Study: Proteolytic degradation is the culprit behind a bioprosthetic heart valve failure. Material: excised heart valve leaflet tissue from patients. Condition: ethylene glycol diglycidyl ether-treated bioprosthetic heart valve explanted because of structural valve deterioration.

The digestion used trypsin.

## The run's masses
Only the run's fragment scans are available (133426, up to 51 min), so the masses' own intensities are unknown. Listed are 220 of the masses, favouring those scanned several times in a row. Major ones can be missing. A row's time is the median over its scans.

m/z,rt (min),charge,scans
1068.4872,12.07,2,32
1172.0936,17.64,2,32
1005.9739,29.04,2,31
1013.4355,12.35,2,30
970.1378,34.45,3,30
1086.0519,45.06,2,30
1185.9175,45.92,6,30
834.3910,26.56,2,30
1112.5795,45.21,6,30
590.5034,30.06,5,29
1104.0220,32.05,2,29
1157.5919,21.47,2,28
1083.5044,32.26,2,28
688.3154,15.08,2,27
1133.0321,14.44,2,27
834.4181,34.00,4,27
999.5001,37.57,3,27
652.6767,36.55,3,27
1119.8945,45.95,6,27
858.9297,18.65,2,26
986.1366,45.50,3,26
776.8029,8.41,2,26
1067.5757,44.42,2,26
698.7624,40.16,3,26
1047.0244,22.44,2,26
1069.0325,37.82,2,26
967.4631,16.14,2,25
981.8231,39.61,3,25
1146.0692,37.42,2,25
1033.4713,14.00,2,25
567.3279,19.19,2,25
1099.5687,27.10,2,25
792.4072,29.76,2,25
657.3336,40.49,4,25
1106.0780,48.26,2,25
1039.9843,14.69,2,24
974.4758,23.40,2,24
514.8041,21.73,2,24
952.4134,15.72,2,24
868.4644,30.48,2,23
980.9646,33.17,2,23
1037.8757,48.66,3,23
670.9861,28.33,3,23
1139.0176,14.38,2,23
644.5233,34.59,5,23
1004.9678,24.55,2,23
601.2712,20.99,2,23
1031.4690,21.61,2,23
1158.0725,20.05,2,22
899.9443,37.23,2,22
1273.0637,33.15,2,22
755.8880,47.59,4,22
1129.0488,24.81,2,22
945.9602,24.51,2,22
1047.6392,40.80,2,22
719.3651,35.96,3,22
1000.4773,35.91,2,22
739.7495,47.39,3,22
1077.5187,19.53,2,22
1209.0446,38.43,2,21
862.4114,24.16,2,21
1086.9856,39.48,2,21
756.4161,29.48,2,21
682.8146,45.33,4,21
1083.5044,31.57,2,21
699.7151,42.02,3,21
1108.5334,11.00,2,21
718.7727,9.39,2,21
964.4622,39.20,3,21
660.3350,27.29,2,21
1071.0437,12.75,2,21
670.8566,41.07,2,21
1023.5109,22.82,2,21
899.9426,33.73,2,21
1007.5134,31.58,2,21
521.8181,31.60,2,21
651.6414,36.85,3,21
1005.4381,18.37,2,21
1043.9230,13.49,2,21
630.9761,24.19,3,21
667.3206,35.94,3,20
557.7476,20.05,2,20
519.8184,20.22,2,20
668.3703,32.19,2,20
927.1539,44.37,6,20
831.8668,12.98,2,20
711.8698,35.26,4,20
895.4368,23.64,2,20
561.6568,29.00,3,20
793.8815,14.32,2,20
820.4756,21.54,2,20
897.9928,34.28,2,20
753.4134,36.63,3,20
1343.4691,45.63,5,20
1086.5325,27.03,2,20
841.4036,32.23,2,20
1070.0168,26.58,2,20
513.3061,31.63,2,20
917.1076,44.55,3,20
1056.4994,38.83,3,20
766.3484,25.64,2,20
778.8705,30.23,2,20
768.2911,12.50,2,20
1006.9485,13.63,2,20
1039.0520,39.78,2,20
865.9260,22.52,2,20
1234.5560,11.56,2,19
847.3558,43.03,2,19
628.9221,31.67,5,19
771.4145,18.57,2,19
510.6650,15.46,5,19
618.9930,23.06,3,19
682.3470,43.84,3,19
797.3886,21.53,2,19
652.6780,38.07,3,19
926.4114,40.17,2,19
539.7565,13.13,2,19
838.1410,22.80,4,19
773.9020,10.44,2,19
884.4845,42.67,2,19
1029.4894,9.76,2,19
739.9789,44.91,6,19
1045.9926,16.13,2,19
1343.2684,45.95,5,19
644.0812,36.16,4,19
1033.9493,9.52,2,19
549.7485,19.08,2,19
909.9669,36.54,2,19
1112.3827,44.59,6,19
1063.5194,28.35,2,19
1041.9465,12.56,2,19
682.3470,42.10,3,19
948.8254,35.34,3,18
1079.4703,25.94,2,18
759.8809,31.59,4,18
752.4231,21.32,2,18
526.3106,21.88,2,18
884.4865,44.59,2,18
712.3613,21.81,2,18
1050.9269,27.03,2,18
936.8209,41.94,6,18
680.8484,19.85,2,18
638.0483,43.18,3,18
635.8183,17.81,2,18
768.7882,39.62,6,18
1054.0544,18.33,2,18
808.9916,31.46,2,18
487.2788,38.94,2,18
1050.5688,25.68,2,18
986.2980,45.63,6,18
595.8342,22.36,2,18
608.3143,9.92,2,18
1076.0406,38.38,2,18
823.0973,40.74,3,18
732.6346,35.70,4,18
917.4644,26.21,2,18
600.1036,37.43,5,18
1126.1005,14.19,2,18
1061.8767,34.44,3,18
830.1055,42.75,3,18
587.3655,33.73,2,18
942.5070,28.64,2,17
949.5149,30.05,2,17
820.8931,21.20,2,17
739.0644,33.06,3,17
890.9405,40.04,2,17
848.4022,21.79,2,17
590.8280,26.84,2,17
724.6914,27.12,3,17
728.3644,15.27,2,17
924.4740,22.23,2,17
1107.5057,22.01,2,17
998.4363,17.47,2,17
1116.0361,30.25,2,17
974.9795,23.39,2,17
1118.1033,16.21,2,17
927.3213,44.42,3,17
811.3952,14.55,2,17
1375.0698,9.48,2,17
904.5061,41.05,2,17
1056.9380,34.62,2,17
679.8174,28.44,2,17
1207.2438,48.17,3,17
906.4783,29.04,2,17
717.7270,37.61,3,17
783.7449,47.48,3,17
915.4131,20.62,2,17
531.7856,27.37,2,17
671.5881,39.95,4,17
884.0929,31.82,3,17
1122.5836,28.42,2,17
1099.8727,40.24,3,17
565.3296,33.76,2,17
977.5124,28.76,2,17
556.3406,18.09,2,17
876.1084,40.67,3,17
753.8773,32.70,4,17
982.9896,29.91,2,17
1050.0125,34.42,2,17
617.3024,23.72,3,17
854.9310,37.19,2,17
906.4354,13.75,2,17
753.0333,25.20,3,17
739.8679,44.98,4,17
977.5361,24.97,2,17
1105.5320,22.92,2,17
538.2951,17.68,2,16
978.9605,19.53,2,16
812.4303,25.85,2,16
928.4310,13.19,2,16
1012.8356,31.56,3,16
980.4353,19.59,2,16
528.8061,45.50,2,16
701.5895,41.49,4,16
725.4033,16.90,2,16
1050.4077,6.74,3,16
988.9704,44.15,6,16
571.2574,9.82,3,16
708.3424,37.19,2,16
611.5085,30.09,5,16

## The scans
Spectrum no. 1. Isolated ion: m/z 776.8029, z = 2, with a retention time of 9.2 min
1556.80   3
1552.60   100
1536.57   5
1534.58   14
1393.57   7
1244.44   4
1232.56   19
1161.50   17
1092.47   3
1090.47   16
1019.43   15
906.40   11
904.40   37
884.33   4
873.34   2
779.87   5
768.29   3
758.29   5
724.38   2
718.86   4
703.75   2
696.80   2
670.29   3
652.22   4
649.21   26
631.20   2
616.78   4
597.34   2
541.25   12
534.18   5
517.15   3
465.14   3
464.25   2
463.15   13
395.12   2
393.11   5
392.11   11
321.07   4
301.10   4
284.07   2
ID: C(+57.02)C(+57.02)AAADPHEC(+57.02)YAK (prob. 0.99)
Annotated peaks: 904.40: y7; 649.21: b6; 1232.56: y11; 1161.50: y10; 1090.47: y9; 1019.43: y8; 463.15: b4; 541.25: y4; 392.11: b3; 534.18: b5; 616.78: y11^2; 321.07: b2; 670.29: y5; 768.29: precursor-NH3^2; 703.75: b12^2; 696.80: y12^2; 631.20: b6-H2O

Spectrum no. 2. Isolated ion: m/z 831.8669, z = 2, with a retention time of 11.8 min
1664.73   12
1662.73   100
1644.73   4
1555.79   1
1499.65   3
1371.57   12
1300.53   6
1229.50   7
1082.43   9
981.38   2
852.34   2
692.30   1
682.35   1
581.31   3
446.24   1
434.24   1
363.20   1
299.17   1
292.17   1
ID: YKAAFTEC(+57.02)C(+57.02)QAADK (prob. 0.99)
Annotated peaks: 1662.73: precursor; 1371.57: y12; 1082.43: y9; 1229.50: y10; 1300.53: y11; 581.31: b5; 1499.65: y13; 852.34: y7; 981.38: y8; 363.20: b3; 434.24: b4; 682.35: b6; 292.17: b2; 692.30: y6

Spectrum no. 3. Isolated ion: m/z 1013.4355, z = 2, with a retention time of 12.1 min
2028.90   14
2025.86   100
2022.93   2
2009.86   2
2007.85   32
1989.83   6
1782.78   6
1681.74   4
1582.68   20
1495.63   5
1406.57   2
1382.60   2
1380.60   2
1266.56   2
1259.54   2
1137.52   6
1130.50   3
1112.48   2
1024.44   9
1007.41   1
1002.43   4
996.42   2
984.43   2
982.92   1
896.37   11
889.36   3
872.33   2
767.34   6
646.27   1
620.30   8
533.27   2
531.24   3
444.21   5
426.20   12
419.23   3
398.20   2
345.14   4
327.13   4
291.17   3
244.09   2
ID: DQTVSDNELQEM(+15.99)SNQGSK (prob. 0.99)
Annotated peaks: 2025.86: precursor; 1582.68: y14; 426.20: b4-H2O; 896.37: y8; 1024.44: y9; 620.30: y6; 1782.78: y16; 1137.52: y10; 767.34: y7; 444.21: b4; 1495.63: y13; 1681.74: y15; 1002.43: b9; 327.13: b3-H2O; 345.14: b3; 889.36: b8; 419.23: y4; 1130.50: b10; 291.17: y3; 531.24: b5; 1380.60: y12; 533.27: y5; 244.09: b2; 1266.56: y11; 1406.57: b12; 1112.48: b10-H2O; 872.33: b8-NH3; 1259.54: b11; 984.43: b9-H2O; 1007.41: y9-NH3; 646.27: b6

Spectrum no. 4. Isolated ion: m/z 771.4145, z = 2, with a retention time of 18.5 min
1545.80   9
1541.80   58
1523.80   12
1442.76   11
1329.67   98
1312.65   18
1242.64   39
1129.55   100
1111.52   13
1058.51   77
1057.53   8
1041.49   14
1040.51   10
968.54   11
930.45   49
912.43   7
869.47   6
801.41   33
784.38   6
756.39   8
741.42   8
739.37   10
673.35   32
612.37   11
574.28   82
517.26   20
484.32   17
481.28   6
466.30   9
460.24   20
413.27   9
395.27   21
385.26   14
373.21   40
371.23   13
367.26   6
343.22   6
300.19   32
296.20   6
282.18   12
ID: VLSLAQEQVGGSPEK (prob. 0.99)
Annotated peaks: 1129.55: y11; 1329.67: y13; 574.28: y6; 1058.51: y10; 930.45: y9; 373.21: y3; 1242.64: y12; 801.41: y8; 673.35: y7; 300.19: b3; 395.27: b4-H2O; 460.24: y4; 517.26: y5; 1312.65: y13-NH3; 484.32: b5; 1041.49: y10-NH3; 282.18: b3-H2O; 612.37: b6; 1442.76: y14; 968.54: b9; 1040.51: y10-H2O; 466.30: b5-H2O; 741.42: b7; 912.43: y9-H2O; 869.47: b8; 784.38: y8-NH3

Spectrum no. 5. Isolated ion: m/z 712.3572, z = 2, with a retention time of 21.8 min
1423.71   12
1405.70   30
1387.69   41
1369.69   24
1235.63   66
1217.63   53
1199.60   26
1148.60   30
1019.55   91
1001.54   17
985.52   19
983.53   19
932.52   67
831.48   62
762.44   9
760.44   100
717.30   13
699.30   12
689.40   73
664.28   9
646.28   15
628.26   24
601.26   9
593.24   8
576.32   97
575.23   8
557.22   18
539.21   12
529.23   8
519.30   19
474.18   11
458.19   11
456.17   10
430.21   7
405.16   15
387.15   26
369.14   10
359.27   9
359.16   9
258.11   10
ID: STSESTAALGC(+57.02)LVK (prob. 0.99)
Annotated peaks: 760.44: y7; 576.32: y5; 1019.55: y10; 689.40: y6; 932.52: y9; 1235.63: y12; 831.48: y8; 1217.63: y12-H2O; 1148.60: y11; 387.15: b4-H2O; 519.30: y4; 1001.54: y10-H2O; 405.16: b4; 717.30: b8-H2O; 1423.71: precursor; 474.18: b5-H2O; 258.11: b3-H2O; 664.28: b7; 359.27: y3; 593.24: b6; 575.23: b6-H2O

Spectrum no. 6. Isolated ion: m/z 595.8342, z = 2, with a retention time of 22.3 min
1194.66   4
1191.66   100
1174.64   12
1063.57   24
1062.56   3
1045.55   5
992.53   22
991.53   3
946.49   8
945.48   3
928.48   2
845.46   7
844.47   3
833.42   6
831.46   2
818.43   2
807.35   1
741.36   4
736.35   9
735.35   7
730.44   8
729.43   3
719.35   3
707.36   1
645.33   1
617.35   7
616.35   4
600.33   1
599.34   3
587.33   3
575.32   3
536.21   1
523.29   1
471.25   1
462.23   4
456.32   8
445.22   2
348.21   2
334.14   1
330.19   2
ID: KAFDIC(+57.02)PLVK (prob. 0.99)
Annotated peaks: 456.32: y4; 735.35: b6; 616.35: y5; 462.23: b4; 575.32: b5; 729.43: y6; 991.53: y8; 945.48: b8; 844.47: y7; 1062.56: y9

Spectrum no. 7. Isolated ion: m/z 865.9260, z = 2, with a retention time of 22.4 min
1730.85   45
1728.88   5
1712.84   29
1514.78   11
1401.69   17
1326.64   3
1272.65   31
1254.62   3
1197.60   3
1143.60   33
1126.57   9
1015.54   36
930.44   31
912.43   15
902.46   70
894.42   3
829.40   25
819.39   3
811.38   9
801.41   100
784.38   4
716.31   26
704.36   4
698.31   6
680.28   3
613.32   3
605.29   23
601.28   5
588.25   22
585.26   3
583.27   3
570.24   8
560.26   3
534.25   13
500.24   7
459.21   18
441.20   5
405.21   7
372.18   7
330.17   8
ID: SELEEQLTPVAEETR (prob. 0.99)
Annotated peaks: 801.41: y7; 902.46: y8; 1730.85: precursor; 1015.54: y9; 1143.60: y10; 1272.65: y11; 930.44: b8; 716.31: b6; 829.40: b7; 605.29: y5; 588.25: b5; 459.21: b4; 1401.69: y12; 912.43: b8-H2O; 534.25: y4; 1514.78: y13; 811.38: b7-H2O; 1126.57: b10; 570.24: b5-H2O; 330.17: b3; 405.21: y3; 500.24: internal LEEQ; 372.18: internal ELE; 441.20: b4-H2O; 784.38: y7-NH3; 704.36: y6; 1197.60: b11; 560.26: a5; 1326.64: b12

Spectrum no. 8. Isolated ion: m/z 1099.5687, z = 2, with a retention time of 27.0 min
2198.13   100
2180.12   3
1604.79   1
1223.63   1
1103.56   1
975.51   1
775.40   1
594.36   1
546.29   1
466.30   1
ID: VPVAVQGEDTVQSLTQGDGVAK (prob. 0.90)
Annotated peaks: 2198.13: precursor; 594.36: b6; 1604.79: y16; 466.30: b5; 775.40: y8; 546.29: y6; 975.51: y10; 1103.56: y11; 1223.63: b12

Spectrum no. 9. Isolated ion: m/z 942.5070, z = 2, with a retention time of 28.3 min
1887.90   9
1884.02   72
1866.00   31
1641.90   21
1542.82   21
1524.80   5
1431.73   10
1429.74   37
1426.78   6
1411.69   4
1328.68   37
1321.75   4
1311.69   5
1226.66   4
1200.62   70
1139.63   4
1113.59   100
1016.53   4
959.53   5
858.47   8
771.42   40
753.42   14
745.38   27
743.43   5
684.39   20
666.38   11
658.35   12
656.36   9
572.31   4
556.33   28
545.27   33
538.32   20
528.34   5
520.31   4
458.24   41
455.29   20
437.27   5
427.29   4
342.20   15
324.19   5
ID: EIVLTQSPGTLSLSPGER (prob. 0.99)
Annotated peaks: 1113.59: y11; 1884.02: precursor; 1200.62: y12; 458.24: y4; 771.42: b7; 1429.74: y14; 1328.68: y13; 545.27: y5; 556.33: b5; 745.38: y7; 1641.90: y16; 1542.82: y15; 684.39: b6; 538.32: b5-H2O; 455.29: b4; 342.20: b3; 753.42: b7-H2O; 658.35: y6; 666.38: b6-H2O; 858.47: y8; 1426.78: b14; 743.43: a7; 528.34: a5; 437.27: b4-H2O; 324.19: b3-H2O; 1524.80: y15-H2O; 1016.53: y10; 1139.63: b11; 427.29: a4; 1226.66: b12; 1321.75: b13-H2O

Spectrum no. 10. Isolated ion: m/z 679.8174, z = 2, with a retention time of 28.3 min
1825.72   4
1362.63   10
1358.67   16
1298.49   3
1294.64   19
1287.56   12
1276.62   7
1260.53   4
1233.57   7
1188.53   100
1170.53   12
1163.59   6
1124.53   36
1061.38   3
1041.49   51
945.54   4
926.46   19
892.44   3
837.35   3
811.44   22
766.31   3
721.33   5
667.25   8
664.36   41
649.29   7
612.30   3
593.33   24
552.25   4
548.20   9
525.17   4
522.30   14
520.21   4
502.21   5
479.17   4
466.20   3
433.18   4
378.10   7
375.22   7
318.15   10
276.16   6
ID: AVM(+15.99)DDFAAFVEK (prob. 0.99)
Annotated peaks: 1188.53: y10; 1041.49: y9; 664.36: y6; 1124.53: y10-CH4SO; 593.33: y5; 811.44: y7; 926.46: y8; 522.30: y4; 318.15: b3; 548.20: b5; 375.22: y3; 276.16: y2; 433.18: b4; 520.21: a5; 837.35: b8; 766.31: b7

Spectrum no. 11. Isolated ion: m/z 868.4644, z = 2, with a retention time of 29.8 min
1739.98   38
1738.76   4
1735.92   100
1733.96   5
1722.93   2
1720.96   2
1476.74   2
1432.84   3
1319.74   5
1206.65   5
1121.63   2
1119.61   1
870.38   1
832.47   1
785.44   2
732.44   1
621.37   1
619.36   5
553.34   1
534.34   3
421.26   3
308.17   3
ID: NRDVVLTTTFVDDIK (prob. 0.60)
Annotated peaks: 1735.92: precursor; 1476.74: b13

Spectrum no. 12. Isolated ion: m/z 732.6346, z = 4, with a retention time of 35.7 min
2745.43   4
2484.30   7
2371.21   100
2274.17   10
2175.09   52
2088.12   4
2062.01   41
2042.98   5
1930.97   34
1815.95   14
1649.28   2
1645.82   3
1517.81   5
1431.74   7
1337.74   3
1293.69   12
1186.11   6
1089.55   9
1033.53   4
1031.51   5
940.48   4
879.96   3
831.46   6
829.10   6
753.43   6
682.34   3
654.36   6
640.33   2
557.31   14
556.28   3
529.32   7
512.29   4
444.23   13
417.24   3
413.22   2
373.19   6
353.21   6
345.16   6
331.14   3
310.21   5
ID: IAC(+57.02)VLPVLMDGIQSHPQKPFYTVGEK (prob. 0.90)
Annotated peaks: 2371.21: y21; 2175.09: y19; 2062.01: y18; 1930.97: y17; 557.31: b5; 1815.95: y16; 444.23: b4; 1293.69: y11; 2274.17: y20; 529.32: a5; 2484.30: y22; 345.16: b3; 654.36: b6; 753.43: b7; 1186.11: y21^2; 373.19: internal C(+57.02)VL; 310.21: internal VLP; 1031.51: y18^2; 940.48: y8; 1645.82: y14; 331.14: internal AC(+57.02)V; 556.28: internal PVLMD; 879.96: y15^2

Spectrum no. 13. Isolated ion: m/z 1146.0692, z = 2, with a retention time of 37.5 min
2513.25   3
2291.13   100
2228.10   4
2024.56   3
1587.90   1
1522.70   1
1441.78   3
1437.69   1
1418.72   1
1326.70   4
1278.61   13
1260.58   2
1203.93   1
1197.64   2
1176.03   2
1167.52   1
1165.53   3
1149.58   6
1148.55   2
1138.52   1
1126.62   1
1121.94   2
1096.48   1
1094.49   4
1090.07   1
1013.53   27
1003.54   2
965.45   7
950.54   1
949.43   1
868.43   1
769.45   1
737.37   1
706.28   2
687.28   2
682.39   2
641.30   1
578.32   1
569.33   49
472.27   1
ID: GTEAAGAM(+15.99)FLEAIPM(+15.99)SIPPEVK (prob. 0.90)
Annotated peaks: 2291.13: precursor; 569.33: y5; 1013.53: y9; 1278.61: b13; 965.45: b10; 1094.49: b11; 1326.70: y12; 1165.53: b12; 1197.64: y11; 687.28: b8-H2O; 1260.58: b13-H2O; 1126.62: y10; 472.27: y4; 769.45: y7; 1522.70: b15

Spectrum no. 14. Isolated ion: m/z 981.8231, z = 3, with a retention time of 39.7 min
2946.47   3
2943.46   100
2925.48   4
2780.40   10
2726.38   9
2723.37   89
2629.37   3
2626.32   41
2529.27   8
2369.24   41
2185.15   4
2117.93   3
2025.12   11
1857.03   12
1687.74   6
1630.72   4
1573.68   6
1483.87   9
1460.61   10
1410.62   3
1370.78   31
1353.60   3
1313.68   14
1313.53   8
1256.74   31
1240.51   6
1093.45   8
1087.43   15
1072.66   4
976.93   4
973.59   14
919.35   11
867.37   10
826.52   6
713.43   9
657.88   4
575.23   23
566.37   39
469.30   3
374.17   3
ID: YGPPC(+57.02)PSC(+57.02)PAPEFLGGPSVFLFPPKPK (prob. 0.99)
Annotated peaks: 2943.46: precursor; 2723.37: y25; 2369.24: y22; 2626.32: y24; 566.37: y5; 1256.74: y11; 1370.78: y13; 575.23: b5; 1087.43: b10; 973.59: y8; 1313.68: y24^2; 1857.03: y17; 919.35: b8; 2025.12: y19; 2780.40: y26; 1460.61: b13; 713.43: y6; 1483.87: y14; 2529.27: y23; 1313.53: b12; 1573.68: b14; 826.52: y7; 1630.72: b15; 2185.15: y20; 1072.66: y9; 374.17: internal PEF; 2117.93: b20

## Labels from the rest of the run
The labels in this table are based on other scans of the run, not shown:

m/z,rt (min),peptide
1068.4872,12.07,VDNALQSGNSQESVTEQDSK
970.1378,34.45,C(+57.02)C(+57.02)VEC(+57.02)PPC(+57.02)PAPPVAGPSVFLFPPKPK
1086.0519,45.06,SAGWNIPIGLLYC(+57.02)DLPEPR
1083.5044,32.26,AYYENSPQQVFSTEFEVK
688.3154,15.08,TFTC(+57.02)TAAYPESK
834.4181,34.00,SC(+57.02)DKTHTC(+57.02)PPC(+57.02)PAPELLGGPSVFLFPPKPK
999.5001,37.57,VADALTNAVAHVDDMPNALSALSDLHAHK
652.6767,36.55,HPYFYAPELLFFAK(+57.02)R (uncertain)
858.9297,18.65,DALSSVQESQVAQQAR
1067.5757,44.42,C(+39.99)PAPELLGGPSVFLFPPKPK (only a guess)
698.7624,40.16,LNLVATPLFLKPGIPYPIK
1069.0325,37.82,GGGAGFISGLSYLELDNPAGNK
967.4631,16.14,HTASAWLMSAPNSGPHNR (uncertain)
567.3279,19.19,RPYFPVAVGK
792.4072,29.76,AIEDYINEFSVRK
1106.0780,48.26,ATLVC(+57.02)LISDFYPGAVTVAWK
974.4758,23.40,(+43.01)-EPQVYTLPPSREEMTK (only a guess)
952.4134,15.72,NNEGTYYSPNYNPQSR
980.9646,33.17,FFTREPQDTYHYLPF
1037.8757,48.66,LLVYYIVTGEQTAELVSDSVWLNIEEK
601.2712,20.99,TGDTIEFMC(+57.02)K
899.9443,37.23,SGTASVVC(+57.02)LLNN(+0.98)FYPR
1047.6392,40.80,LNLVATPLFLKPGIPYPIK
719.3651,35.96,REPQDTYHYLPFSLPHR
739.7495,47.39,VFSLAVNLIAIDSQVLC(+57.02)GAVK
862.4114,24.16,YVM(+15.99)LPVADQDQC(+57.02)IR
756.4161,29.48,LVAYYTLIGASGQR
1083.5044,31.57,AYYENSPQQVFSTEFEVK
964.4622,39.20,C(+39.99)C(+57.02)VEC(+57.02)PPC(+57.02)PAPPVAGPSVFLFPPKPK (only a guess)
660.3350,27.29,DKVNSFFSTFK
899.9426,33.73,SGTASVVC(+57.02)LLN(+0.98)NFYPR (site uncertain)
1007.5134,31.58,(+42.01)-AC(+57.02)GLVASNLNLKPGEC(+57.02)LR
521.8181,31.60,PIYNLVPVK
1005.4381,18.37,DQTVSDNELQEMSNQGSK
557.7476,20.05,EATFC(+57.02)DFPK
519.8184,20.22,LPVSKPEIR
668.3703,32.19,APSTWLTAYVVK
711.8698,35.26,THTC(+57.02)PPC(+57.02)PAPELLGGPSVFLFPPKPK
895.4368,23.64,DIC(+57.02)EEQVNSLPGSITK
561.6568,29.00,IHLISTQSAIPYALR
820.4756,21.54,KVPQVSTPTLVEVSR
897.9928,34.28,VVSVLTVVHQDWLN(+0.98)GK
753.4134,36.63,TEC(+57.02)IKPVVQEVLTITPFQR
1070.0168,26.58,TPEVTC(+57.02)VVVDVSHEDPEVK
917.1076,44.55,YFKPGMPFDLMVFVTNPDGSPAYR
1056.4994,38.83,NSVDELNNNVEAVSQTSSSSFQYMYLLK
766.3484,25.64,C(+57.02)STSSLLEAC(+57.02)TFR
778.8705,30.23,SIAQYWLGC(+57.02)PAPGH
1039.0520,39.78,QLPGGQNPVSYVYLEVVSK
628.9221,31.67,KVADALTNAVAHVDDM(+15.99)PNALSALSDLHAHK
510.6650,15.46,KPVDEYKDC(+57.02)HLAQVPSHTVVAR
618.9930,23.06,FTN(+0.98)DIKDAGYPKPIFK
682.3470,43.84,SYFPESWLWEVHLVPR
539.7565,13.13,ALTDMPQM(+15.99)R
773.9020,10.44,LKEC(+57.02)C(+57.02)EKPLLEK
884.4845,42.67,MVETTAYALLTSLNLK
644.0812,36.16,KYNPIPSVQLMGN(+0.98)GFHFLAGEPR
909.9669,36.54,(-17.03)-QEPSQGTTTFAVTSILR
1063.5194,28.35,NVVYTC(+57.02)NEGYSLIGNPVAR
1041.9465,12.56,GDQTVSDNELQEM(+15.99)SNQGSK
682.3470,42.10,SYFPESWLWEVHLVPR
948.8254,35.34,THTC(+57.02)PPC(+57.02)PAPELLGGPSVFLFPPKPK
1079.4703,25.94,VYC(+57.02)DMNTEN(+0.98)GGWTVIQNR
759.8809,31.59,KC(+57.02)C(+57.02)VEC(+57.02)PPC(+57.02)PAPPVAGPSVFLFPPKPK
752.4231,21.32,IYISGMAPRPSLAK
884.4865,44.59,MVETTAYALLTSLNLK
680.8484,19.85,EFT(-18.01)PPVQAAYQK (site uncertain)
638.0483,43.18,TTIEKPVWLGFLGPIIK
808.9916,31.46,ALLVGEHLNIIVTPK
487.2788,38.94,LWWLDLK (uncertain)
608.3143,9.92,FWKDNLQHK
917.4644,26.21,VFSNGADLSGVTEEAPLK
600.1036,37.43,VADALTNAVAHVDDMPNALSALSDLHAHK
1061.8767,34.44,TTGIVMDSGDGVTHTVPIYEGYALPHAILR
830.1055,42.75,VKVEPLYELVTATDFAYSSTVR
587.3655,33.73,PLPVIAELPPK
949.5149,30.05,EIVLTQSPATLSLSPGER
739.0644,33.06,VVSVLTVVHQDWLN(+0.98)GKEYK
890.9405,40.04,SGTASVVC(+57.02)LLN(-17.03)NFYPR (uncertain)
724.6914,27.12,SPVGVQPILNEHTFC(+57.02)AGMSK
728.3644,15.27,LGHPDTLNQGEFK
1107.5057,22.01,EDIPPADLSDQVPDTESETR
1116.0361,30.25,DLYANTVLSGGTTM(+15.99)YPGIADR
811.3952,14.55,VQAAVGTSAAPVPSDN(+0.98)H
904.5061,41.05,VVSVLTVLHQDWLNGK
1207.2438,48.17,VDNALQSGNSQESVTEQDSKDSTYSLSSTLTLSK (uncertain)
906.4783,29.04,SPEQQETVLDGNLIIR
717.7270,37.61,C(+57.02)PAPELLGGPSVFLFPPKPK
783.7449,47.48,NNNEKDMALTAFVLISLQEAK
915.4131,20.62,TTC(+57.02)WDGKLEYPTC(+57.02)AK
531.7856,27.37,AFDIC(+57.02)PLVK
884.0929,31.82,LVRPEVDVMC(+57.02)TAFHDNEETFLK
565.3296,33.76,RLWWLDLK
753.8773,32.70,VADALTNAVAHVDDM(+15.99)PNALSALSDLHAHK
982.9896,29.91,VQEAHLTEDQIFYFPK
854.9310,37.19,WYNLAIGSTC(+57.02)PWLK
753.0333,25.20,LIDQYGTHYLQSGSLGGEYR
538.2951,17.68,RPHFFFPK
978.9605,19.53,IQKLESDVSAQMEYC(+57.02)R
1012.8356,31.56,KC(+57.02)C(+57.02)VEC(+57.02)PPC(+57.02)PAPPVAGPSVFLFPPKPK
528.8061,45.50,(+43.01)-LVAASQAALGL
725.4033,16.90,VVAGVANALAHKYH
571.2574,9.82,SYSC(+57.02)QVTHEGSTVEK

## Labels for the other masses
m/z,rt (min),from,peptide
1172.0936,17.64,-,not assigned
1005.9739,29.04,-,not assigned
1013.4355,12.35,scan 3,DQTVSDNELQEM(+15.99)SNQGSK
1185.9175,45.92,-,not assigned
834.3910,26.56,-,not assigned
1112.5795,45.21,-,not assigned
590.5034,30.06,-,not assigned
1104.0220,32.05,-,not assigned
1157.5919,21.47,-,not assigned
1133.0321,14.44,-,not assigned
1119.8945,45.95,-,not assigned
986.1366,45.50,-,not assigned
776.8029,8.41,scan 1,C(+57.02)C(+57.02)AAADPHEC(+57.02)YAK
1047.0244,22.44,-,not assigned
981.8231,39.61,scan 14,YGPPC(+57.02)PSC(+57.02)PAPEFLGGPSVFLFPPKPK
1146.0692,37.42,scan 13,GTEAAGAM(+15.99)FLEAIPM(+15.99)SIPPEVK
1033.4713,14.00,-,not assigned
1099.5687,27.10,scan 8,VPVAVQGEDTVQSLTQGDGVAK
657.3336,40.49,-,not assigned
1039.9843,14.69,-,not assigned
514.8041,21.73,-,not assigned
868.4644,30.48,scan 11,NRDVVLTTTFVDDIK (uncertain)
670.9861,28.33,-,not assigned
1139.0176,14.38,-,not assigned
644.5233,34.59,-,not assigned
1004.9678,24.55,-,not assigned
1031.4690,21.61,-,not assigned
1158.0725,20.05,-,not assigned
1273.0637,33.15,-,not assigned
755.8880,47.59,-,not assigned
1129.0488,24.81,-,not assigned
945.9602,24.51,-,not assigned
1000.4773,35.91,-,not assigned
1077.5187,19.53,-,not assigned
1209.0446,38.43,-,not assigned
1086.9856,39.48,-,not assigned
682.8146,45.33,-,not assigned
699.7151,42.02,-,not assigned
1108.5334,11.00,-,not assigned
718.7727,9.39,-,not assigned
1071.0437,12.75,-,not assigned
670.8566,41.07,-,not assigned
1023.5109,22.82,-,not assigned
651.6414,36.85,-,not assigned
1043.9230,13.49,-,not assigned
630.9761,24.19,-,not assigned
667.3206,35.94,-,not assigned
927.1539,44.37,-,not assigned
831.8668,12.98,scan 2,YKAAFTEC(+57.02)C(+57.02)QAADK
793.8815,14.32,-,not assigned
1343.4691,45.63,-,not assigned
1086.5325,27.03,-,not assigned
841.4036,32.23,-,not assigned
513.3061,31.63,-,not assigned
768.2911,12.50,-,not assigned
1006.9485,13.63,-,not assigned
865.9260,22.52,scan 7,SELEEQLTPVAEETR
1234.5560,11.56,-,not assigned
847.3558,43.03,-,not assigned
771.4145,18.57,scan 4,VLSLAQEQVGGSPEK
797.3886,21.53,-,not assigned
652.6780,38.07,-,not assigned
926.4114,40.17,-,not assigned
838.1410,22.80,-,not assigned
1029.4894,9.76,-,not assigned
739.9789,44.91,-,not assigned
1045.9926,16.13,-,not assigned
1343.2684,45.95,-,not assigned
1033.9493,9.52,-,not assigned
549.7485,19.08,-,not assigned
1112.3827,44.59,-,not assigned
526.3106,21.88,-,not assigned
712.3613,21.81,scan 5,STSESTAALGC(+57.02)LVK
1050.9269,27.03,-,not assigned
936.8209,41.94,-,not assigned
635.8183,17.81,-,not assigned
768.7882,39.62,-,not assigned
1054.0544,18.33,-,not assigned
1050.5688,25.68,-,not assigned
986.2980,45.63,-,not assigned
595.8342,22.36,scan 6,KAFDIC(+57.02)PLVK
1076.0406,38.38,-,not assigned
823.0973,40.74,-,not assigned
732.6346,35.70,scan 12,IAC(+57.02)VLPVLMDGIQSHPQKPFYTVGEK
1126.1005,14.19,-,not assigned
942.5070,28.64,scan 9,EIVLTQSPGTLSLSPGER
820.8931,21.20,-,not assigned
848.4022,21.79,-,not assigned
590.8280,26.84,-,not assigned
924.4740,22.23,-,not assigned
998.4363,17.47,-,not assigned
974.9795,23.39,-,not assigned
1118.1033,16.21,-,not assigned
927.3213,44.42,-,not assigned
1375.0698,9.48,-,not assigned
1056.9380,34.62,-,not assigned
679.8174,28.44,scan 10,AVM(+15.99)DDFAAFVEK
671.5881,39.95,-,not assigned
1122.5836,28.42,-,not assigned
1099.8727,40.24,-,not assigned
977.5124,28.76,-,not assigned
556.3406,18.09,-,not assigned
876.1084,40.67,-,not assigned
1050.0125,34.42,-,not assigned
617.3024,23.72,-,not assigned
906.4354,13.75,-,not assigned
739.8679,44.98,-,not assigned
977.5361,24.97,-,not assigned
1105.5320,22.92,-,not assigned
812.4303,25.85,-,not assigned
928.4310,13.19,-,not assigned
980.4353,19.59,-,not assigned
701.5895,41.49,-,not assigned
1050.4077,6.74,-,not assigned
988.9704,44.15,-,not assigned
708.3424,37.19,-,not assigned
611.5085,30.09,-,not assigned